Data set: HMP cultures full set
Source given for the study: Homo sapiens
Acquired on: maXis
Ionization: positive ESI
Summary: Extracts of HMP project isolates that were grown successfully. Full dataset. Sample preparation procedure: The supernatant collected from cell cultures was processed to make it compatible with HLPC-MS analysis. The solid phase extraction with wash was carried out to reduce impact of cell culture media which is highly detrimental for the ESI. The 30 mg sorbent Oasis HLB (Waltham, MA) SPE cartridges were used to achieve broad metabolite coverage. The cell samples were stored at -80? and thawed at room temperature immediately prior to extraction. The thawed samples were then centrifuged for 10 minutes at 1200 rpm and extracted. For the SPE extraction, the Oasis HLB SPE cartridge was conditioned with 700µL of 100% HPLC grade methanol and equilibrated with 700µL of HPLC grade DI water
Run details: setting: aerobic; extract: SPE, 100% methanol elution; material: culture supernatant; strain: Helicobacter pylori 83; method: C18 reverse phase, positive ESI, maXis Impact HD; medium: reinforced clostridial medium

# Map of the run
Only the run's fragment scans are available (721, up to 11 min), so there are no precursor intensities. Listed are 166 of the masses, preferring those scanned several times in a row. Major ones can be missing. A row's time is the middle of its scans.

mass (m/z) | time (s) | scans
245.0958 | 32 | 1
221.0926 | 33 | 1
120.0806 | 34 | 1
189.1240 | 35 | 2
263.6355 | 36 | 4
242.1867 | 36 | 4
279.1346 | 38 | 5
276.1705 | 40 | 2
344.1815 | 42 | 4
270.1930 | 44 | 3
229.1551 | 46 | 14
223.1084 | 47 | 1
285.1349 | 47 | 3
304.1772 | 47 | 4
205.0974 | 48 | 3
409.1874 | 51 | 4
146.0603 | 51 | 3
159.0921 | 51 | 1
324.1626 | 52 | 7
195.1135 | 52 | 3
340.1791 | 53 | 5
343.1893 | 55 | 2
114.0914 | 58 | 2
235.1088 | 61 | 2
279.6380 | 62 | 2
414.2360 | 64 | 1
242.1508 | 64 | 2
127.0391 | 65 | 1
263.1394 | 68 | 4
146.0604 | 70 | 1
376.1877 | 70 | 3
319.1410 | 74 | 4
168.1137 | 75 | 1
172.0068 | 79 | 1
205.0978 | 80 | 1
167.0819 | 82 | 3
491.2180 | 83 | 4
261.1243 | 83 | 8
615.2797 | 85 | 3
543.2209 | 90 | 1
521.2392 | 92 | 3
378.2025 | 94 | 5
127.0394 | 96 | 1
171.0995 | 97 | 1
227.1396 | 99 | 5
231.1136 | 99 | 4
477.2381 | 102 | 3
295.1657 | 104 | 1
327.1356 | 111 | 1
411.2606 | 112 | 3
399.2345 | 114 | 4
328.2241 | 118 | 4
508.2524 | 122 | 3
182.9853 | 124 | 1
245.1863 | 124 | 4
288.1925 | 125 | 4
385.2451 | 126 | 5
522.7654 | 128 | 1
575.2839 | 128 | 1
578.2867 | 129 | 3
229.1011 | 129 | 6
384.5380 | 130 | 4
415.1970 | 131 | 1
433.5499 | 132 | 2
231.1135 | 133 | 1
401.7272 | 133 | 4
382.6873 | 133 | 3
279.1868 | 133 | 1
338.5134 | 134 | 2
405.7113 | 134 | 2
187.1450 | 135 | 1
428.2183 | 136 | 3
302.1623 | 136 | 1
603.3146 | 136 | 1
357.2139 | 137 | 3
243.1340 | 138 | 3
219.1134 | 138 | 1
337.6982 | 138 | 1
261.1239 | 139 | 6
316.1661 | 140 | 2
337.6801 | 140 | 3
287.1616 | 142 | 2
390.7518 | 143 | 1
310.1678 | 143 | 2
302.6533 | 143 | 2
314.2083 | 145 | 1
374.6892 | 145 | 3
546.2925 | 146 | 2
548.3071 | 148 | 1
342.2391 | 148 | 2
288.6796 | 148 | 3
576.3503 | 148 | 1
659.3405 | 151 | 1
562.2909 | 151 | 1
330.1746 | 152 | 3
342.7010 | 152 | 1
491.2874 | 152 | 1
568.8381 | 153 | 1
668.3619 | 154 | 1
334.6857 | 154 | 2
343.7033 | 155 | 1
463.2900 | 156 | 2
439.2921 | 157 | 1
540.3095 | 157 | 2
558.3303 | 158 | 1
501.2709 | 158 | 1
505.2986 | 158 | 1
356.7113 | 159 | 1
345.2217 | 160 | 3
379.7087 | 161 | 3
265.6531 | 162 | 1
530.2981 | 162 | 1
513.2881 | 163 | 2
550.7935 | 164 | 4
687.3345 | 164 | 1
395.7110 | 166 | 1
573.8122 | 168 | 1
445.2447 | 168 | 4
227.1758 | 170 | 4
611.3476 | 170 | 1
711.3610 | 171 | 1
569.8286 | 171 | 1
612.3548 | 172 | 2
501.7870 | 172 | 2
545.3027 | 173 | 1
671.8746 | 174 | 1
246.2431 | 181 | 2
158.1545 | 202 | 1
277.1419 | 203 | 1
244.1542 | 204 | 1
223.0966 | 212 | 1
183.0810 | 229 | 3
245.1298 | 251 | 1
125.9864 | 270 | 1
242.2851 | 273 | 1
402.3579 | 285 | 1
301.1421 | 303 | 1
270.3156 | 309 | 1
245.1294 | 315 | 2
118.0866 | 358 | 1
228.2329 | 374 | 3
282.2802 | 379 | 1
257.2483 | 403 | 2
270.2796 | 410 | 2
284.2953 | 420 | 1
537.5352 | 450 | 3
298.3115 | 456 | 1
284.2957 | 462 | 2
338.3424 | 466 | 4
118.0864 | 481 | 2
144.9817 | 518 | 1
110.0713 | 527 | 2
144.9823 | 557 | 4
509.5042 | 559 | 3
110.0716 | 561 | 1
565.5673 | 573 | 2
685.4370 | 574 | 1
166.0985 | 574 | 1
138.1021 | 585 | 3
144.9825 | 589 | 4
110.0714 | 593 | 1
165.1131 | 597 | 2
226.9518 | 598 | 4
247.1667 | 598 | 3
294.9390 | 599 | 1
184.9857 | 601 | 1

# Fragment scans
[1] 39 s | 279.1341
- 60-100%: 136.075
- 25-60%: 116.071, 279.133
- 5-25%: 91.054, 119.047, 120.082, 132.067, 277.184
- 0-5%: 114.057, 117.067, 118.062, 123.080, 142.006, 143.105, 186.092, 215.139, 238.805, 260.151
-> C14H18N2O4, [M+H]+: tyrosyl-proline or an isomer (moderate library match). NC(Cc1ccc(O)cc1)C(=O)N1CCCC1C(=O)O. Belongs to Organic acids and derivatives > Carboxylic acids and derivatives.
Assigned peaks:
279.133 C14H19N2O4+ (precursor)
136.075 C8H10NO+
116.071 C5H10NO2+
91.054 C7H7+

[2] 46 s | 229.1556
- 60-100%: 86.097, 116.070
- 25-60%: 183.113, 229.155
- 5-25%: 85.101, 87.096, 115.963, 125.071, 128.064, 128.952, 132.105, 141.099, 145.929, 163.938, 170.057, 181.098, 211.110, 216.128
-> C11H21N2O3+; most likely C11H20N2O3 as [M+H]+. No structure assigned. Likely class: Carboxylic acids and derivatives.
Assigned peaks:
229.155 C11H21N2O3+ (precursor)
183.113 C9H15N2O2+
181.098 C9H13N2O2+
125.071 C6H9N2O+
116.070 C5H10NO2+
86.097 C5H12N+
85.101 C6H13+
Candidates for C11H20N2O3 [M+H]+, with the chance of each:
H-Ile-Pro-OH, CCC(C)C(N)C(=O)N1CCCC1C(=O)O (19%)
Leucylproline, CC(C)CC(N)C(=O)N1CCCC1C(=O)O (10%)
something else (71%)

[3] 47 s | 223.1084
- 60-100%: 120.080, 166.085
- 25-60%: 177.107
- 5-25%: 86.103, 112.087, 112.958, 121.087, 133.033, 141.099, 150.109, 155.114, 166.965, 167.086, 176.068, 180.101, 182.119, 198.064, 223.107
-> Tentatively Glycyl-phenylalanine, NCC(=O)NC(Cc1ccccc1)C(=O)O or a related isomer (C11H14N2O3, [M+H]+). Likely class: Carboxylic acids and derivatives. This scan alone may not settle the call.
Assigned peaks:
223.107 C11H15N2O3+ (precursor)
180.101 C10H14NO2+
166.085 C9H12NO2+

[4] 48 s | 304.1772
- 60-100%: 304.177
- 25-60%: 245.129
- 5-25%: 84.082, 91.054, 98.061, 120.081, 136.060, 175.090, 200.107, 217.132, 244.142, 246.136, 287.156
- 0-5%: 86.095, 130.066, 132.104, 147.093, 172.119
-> [M+H]+ of C15H21N5O2; probably N=C(N)NCCCC1NC(=O)C(Cc2ccccc2)NC1=O or a near isomer. Likely class: Carboxylic acids and derivatives.
Assigned peaks:
304.177 C15H22N5O2+ (precursor)
246.136 C14H18N2O2+•
245.129 C14H17N2O2+
244.142 C14H18N3O+
217.132 C13H17N2O+
200.107 C13H14NO+
172.119 C6H14N5O+
98.061 C5H8NO+
91.054 C7H7+

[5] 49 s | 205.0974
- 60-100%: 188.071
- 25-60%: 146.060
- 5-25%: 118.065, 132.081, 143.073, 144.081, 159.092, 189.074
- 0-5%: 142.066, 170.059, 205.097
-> Elutes with scan 3, and together they fit one molecule, C11H14N2O3, as [M+H]+ there and [M+H-H2O]+ here. Going by this scan only: [M+H]+ of Tryptophan (C11H12N2O2); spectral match. NC(Cc1c[nH]c2ccccc12)C(=O)O The isomer O=C(O)CNCc1c[nH]c2ccccc12 fits about as well. (Indoles and derivatives).
Assigned peaks:
205.097 C11H13N2O2+ (precursor)
188.071 C11H10NO2+
170.059 C11H8NO+
159.092 C10H11N2+
146.060 C9H8NO+
144.081 C10H10N+
142.066 C10H8N+
132.081 C9H10N+
118.065 C8H8N+

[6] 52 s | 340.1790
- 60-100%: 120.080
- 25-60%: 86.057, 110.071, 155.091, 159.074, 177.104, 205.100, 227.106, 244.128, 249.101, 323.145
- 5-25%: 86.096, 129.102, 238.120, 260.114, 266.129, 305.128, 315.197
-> [M+H]+ of C18H21N5O2; probably Alogliptin, Cn1c(=O)cc(N2CCCC(N)C2)n(Cc2ccccc2C#N)c1=O or a near isomer. This scan alone may not settle the call.
Assigned peaks:
266.129 C16H16N3O+
260.114 C12H14N5O2+
249.101 C16H13N2O+
238.120 C14H14N4+•
227.106 C15H15O2+
155.091 C6H11N4O+
129.102 C6H13N2O+
110.071 C5H8N3+
86.096 C5H12N+
Candidates for C18H21N5O2 [M+H]+, with the chance of each:
Alogliptin, Cn1c(=O)cc(N2CCCC(N)C2)n(Cc2ccccc2C#N)c1=O (38%)
something else (62%)

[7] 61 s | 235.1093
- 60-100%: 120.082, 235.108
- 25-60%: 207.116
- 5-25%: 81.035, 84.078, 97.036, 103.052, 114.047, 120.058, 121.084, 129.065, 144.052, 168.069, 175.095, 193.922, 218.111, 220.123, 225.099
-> Tentatively CYCLO(-PHE-SER), O=C1NC(Cc2ccccc2)C(=O)NC1CO or a related isomer (C12H14N2O3, [M+H]+). Likely class: Carboxylic acids and derivatives. This scan alone may not settle the call.
Assigned peaks:
235.108 C12H15N2O3+ (precursor)
168.069 C11H8N2+•
129.065 C5H9N2O2+
120.058 C8H8O+•

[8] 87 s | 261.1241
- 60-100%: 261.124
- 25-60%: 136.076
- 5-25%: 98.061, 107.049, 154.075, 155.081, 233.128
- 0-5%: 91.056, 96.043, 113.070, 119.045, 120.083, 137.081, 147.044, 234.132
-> [M+H]+ of C14H16N2O3. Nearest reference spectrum cyclo(tyrosyl-prolyl), O=C1C(Cc2ccc(O)cc2)N=C(O)C2CCCN12; the fit is partial, so an isomer is as likely. Class: Carboxylic acids and derivatives.
Assigned peaks:
261.124 C14H17N2O3+ (precursor)
233.128 C13H17N2O2+
155.081 C7H11N2O2+
147.044 C9H7O2+
136.076 C8H10NO+
119.045 C3H7N2O3+
113.070 C5H9N2O+
107.049 C7H7O+
98.061 C5H8NO+
96.043 C5H6NO+

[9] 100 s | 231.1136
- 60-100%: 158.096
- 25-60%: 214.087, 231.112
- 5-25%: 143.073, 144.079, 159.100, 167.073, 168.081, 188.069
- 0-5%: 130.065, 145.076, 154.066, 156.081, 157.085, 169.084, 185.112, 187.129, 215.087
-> Formula C13H14N2O2, ion [M+H]+. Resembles Tetrahydroharman-3-carboxylic acid (CC1NC(C(=O)O)Cc2c1[nH]c1ccccc21) but not peak for peak; possibly an isomer. Class: Harmala alkaloids.
Assigned peaks:
231.112 C13H15N2O2+ (precursor)
214.087 C13H12NO2+
188.069 C11H10NO2+
168.081 C12H10N+
158.096 C11H12N+
156.081 C11H10N+
143.073 C10H9N+•
130.065 C9H8N+

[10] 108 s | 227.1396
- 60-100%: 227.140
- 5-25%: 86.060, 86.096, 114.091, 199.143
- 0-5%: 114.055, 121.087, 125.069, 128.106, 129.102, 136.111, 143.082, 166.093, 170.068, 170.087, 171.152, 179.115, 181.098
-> C11H18N2O3, [M+H]+: cyclo(L-Leu-L-4-Hyp) or an isomer (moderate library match). CC(C)CC1NC(=O)C2CC(O)CN2C1=O. Belongs to Organic acids and derivatives > Carboxylic acids and derivatives.
Assigned peaks:
227.140 C11H19N2O3+ (precursor)
199.143 C10H19N2O2+
136.111 C9H14N+
114.091 C6H12NO+
114.055 C5H8NO2+
86.096 C5H12N+
86.060 C4H8NO+

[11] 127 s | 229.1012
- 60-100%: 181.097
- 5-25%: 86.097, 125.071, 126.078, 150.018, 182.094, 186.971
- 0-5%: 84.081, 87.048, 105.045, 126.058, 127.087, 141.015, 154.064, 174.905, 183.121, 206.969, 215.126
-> C10H17N2O2S+; most likely C10H16N2O2S as [M+H]+. No structure assigned. Likely class: Carboxylic acids and derivatives. This scan alone may not settle the call.
Assigned peaks:
181.097 C9H13N2O2+
127.087 C6H11N2O+
125.071 C6H9N2O+
105.045 C6H5N2+
86.097 C5H12N+
Candidates for C10H16N2O2S [M+H]+, with the chance of each:
cyclo(methionylpropyl), CSCCC1NC(=O)C2CCCN2C1=O (20%)
something else (80%)

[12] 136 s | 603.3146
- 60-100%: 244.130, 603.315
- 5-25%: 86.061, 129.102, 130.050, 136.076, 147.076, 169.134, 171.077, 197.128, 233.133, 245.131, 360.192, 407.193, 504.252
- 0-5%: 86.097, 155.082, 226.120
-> [M+H]+ of C29H42N6O8; probably CC(C)C(N)C(=O)N1CCCC1C(=O)NC(Cc1ccc(O)cc1)C(=O)N1CCCC1C(=O)NC(CCC(N)=O)C(=O)O or a near isomer. Likely class: Polypeptides.
Assigned peaks:
233.133 C18H17+
197.128 C10H17N2O2+
171.077 C7H11N2O3+
169.134 C9H17N2O+
155.082 C7H11N2O2+
147.076 C5H11N2O3+
136.076 C8H10NO+
130.050 C5H8NO3+
129.102 C6H13N2O+
86.097 C5H12N+
86.061 C4H8NO+

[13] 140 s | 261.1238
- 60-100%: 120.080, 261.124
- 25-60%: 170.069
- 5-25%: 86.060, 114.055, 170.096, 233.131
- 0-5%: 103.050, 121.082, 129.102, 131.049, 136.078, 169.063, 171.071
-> Tentative: cyclo(Phe-4-Hyp) (C14H16N2O3, [M+H]+), O=C1NC(Cc2ccccc2)C(=O)N2CC(O)CC12, or a close isomer. Ambiguous: cyclo(-L-Phe-D-6-Hyp) (O=C1C(Cc2ccccc2)NC(=O)C2(O)CCCN12) fits too. Class: Organic acids and derivatives > Carboxylic acids and derivatives.
Assigned peaks:
261.124 C14H17N2O3+ (precursor)
170.069 C7H10N2O3+•
131.049 C9H7O+
114.055 C5H8NO2+

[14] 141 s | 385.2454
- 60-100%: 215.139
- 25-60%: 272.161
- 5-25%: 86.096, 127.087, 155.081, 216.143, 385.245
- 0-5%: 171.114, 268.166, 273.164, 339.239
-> C18H33N4O5+; most likely C18H32N4O5 as [M+H]+. No structure assigned. Likely class: Polypeptides.
Assigned peaks:
385.245 C18H33N4O5+ (precursor)
215.139 C10H19N2O3+
155.081 C7H11N2O2+
127.087 C6H11N2O+
86.096 C5H12N+
Candidates for C18H32N4O5 [M+H]+, with the chance of each:
CCC(C)C(N)C(=O)NCC(=O)N1CCCC1C(=O)NC(C(=O)O)C(C)C (in silico) (11%)
CC(C)CC(N)C(=O)NCC(=O)N1CCCC1C(=O)NC(C(=O)O)C(C)C (in silico) (11%)
something else (78%)

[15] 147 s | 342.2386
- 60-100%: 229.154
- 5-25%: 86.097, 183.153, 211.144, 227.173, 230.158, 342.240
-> [M+H]+ of C17H31N3O4. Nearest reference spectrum diprotin A, CCC(C)C(N)C(=O)N1CCCC1C(=O)NC(C(=O)O)C(C)CC; the fit is partial, so an isomer is as likely. Compound class: Organic acids and derivatives > Carboxylic acids and derivatives.
Assigned peaks:
342.240 C17H32N3O4+ (precursor)
229.154 C11H21N2O3+
211.144 C11H19N2O2+
86.097 C5H12N+

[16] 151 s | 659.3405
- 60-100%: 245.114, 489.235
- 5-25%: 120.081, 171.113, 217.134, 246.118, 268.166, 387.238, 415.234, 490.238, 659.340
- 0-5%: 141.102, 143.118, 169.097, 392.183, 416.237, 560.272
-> [M+H]+ of C32H46N6O9; probably CC(NC(=O)C(N)C(C)C)C(=O)N1CCCC1C(=O)NC(Cc1ccccc1)C(=O)N1CCCC1C(=O)NC(CCC(=O)O)C(=O)O or a near isomer. Likely class: Carboxylic acids and derivatives.
Assigned peaks:
659.340 C32H47N6O9+ (precursor)
560.272 C27H38N5O8+
268.166 C13H22N3O3+
217.134 C13H17N2O+
171.113 C8H15N2O2+

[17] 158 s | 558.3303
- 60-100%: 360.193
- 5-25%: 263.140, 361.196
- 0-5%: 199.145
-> [M+H]+ of C29H43N5O6; probably CC(C)C(N)C(=O)NC(C(=O)N1CCCC1C(=O)N1CCCC1C(=O)NC(Cc1ccccc1)C(=O)O)C(C)C or a near isomer. Likely class: Polypeptides.
Assigned peaks:
360.193 C19H26N3O4+
263.140 C14H19N2O3+

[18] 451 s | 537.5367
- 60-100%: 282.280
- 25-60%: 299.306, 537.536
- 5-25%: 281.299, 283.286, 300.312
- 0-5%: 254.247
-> Tentatively N-[2-(hexadecanoylamino)ethyl]hexadecanamide, CCCCCCCCCCCCCCCC(=O)NCCNC(=O)CCCCCCCCCCCCCCC or a related isomer (C34H68N2O2, [M+H]+). Likely class: Fatty Acyls.
Assigned peaks:
537.536 C34H69N2O2+ (precursor)
299.306 C18H39N2O+
282.280 C18H36NO+
254.247 C16H32NO+

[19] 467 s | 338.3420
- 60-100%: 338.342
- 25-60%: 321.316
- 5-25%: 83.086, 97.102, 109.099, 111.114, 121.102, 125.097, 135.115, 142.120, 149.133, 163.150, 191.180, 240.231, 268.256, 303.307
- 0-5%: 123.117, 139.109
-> Likely the lipid FA 22:1 amide (C22H43NO, [M+H]+).
Assigned peaks:
338.342 C22H44NO+ (precursor)
321.316 C22H41O+
240.231 C15H30NO+
149.133 C11H17+
135.115 C10H15+
123.117 C9H15+
97.102 C7H13+
83.086 C6H11+

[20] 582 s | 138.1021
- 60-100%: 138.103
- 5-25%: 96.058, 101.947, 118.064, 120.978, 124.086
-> Likely Isaxonine, CC(C)Nc1ncccn1 (C7H11N3, [M+H]+).

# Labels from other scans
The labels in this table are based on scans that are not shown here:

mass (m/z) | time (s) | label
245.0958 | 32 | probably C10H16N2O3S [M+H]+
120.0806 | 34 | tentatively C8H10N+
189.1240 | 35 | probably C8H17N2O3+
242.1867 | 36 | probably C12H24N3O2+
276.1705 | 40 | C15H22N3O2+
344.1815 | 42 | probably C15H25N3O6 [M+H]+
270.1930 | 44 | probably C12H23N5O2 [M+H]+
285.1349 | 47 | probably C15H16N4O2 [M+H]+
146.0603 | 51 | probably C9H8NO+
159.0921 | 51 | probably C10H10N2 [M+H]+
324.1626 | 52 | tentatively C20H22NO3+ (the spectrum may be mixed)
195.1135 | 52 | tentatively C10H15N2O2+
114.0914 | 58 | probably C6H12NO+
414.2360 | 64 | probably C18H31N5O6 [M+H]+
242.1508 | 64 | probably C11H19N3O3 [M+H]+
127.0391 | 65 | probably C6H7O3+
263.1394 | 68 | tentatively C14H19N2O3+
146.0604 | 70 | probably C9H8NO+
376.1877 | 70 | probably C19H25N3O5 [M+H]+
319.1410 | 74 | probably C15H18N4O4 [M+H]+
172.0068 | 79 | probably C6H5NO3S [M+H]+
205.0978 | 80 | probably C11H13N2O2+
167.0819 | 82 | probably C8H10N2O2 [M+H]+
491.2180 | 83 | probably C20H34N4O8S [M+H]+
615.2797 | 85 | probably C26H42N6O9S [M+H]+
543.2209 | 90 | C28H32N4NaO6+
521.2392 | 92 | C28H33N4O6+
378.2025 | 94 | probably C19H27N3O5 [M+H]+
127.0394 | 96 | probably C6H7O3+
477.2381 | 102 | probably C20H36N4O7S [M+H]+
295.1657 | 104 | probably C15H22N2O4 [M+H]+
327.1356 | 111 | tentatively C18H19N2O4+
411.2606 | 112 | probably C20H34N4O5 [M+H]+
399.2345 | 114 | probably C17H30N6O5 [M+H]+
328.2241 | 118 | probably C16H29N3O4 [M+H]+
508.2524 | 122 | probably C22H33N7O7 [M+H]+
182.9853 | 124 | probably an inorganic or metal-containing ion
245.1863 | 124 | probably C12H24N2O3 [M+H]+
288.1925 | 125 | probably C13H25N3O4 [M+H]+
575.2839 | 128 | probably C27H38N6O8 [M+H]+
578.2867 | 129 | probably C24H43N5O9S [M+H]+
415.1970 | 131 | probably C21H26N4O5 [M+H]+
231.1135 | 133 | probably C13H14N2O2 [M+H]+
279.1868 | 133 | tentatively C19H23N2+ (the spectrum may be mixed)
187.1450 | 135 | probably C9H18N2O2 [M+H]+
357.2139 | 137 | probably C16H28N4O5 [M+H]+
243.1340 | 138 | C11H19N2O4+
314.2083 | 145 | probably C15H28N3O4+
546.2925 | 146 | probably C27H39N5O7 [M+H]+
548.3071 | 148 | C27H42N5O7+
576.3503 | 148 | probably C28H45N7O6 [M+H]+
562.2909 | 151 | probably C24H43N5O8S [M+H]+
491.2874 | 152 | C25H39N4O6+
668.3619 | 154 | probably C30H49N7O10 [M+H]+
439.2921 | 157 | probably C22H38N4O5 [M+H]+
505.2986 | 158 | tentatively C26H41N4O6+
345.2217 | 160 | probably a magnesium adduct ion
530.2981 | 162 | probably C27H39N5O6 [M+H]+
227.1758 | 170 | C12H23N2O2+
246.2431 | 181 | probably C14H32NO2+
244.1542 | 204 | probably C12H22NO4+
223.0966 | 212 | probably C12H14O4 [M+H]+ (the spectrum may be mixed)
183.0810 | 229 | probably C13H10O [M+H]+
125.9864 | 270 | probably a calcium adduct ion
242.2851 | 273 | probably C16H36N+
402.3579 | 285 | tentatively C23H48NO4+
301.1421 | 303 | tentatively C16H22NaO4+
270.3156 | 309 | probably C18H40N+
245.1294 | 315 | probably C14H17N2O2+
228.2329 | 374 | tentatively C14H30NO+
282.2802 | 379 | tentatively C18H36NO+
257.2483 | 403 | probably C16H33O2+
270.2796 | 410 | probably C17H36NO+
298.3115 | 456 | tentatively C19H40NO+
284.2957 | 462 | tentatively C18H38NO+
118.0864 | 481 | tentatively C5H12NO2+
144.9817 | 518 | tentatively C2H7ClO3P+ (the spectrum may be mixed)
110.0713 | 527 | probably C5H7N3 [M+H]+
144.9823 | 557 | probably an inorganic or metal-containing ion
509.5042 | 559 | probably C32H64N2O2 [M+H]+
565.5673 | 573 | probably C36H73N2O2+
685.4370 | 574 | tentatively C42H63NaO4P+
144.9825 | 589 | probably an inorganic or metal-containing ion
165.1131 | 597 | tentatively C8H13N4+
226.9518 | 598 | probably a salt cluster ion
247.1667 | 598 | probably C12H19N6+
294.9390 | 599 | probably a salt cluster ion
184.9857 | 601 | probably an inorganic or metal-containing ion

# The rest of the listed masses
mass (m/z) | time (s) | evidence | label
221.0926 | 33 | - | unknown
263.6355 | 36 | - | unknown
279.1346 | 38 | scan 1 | tentatively tyrosyl-proline or an isomer, C14H18N2O4 [M+H]+
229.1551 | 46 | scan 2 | probably C11H20N2O3 [M+H]+
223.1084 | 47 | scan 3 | tentatively Glycyl-phenylalanine or an isomer, C11H14N2O3 [M+H]+
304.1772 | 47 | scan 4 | likely N=C(N)NCCCC1NC(=O)C(Cc2ccccc2)NC1=O or an isomer, C15H21N5O2 [M+H]+
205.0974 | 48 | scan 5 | putatively Tryptophan or an isomer, C11H12N2O2 [M+H]+
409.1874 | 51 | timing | probably [2M+H]+ of the molecule that gives 205.0974 (putatively Tryptophan or an isomer)
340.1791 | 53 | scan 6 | likely Alogliptin or an isomer, C18H21N5O2 [M+H]+
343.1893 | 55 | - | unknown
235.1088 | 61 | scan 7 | tentatively CYCLO(-PHE-SER) or an isomer, C12H14N2O3 [M+H]+
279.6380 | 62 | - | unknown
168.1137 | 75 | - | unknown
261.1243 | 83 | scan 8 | tentatively cyclo(tyrosyl-prolyl) or an isomer, C14H16N2O3 [M+H]+
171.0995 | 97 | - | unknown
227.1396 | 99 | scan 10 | tentatively cyclo(L-Leu-L-4-Hyp) or an isomer, C11H18N2O3 [M+H]+
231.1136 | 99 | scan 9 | tentatively Tetrahydroharman-3-carboxylic acid or an isomer, C13H14N2O2 [M+H]+
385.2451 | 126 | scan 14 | probably C18H32N4O5 [M+H]+
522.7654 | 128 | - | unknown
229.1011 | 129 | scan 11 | probably C10H16N2O2S [M+H]+
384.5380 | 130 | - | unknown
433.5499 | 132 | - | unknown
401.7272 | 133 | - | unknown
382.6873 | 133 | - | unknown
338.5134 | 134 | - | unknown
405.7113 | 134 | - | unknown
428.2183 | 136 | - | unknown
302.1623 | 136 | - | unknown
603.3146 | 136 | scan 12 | likely CC(C)C(N)C(=O)N1CCCC1C(=O)NC(Cc1ccc(O)cc1)C(=O)N1CCCC1C(=O)NC(CCC(N)=O)C(=O)O or an isomer, C29H42N6O8 [M+H]+
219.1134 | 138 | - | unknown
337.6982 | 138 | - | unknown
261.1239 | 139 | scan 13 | tentatively cyclo(Phe-4-Hyp) or an isomer, C14H16N2O3 [M+H]+
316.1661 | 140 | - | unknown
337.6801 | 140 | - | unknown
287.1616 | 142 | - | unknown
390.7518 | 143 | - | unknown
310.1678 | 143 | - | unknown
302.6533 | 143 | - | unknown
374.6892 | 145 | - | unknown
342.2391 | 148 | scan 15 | tentatively diprotin A or an isomer, C17H31N3O4 [M+H]+
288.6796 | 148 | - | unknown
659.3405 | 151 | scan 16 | likely CC(NC(=O)C(N)C(C)C)C(=O)N1CCCC1C(=O)NC(Cc1ccccc1)C(=O)N1CCCC1C(=O)NC(CCC(=O)O)C(=O)O or an isomer, C32H46N6O9 [M+H]+
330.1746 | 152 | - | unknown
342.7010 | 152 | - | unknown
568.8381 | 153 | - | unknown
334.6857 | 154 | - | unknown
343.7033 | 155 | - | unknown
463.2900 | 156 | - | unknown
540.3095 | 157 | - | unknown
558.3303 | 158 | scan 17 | likely CC(C)C(N)C(=O)NC(C(=O)N1CCCC1C(=O)N1CCCC1C(=O)NC(Cc1ccccc1)C(=O)O)C(C)C or an isomer, C29H43N5O6 [M+H]+
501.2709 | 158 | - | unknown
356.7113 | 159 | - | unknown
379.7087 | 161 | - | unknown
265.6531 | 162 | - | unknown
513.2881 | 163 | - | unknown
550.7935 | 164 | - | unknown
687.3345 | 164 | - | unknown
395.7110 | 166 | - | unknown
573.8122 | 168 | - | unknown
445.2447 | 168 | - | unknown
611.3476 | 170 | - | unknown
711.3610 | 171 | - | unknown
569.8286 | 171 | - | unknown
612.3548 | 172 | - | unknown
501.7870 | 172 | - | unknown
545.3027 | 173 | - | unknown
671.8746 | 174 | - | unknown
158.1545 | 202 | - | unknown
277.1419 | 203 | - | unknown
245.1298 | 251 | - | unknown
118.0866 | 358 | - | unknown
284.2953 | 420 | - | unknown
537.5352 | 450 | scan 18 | tentatively N-[2-(hexadecanoylamino)ethyl]hexadecanamide or an isomer, C34H68N2O2 [M+H]+, usually a lab contaminant
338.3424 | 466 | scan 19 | likely FA 22:1 amide, C22H43NO [M+H]+, usually a lab contaminant
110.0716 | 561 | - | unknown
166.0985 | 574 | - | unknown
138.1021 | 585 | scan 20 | likely Isaxonine, C7H11N3 [M+H]+
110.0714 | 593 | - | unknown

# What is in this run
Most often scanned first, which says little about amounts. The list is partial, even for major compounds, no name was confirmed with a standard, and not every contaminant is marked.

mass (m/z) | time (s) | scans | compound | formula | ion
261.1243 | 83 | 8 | tentatively cyclo(tyrosyl-prolyl) or an isomer | C14H16N2O3 | [M+H]+
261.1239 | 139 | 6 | tentatively cyclo(Phe-4-Hyp) or an isomer | C14H16N2O3 | [M+H]+
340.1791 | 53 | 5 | likely Alogliptin or an isomer | C18H21N5O2 | [M+H]+
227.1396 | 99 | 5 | tentatively cyclo(L-Leu-L-4-Hyp) or an isomer | C11H18N2O3 | [M+H]+
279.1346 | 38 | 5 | tentatively tyrosyl-proline or an isomer | C14H18N2O4 | [M+H]+
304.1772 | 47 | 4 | likely N=C(N)NCCCC1NC(=O)C(Cc2ccccc2)NC1=O or an isomer | C15H21N5O2 | [M+H]+
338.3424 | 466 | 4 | likely FA 22:1 amide, usually a lab contaminant | C22H43NO | [M+H]+
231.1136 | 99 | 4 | tentatively Tetrahydroharman-3-carboxylic acid or an isomer | C13H14N2O2 | [M+H]+
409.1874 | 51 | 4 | putatively Tryptophan or an isomer | C11H12N2O2 | probably [2M+H]+
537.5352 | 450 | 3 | tentatively N-[2-(hexadecanoylamino)ethyl]hexadecanamide or an isomer, usually a lab contaminant | C34H68N2O2 | [M+H]+
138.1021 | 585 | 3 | likely Isaxonine | C7H11N3 | [M+H]+
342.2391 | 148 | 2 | tentatively diprotin A or an isomer | C17H31N3O4 | [M+H]+
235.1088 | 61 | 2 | tentatively CYCLO(-PHE-SER) or an isomer | C12H14N2O3 | [M+H]+
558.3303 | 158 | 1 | likely CC(C)C(N)C(=O)NC(C(=O)N1CCCC1C(=O)N1CCCC1C(=O)NC(Cc1ccccc1)C(=O)O)C(C)C or an isomer | C29H43N5O6 | [M+H]+
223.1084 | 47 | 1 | tentatively Glycyl-phenylalanine or an isomer | C11H14N2O3 | [M+H]+
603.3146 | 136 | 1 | likely CC(C)C(N)C(=O)N1CCCC1C(=O)NC(Cc1ccc(O)cc1)C(=O)N1CCCC1C(=O)NC(CCC(N)=O)C(=O)O or an isomer | C29H42N6O8 | [M+H]+
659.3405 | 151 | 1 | likely CC(NC(=O)C(N)C(C)C)C(=O)N1CCCC1C(=O)NC(Cc1ccccc1)C(=O)N1CCCC1C(=O)NC(CCC(=O)O)C(=O)O or an isomer | C32H46N6O9 | [M+H]+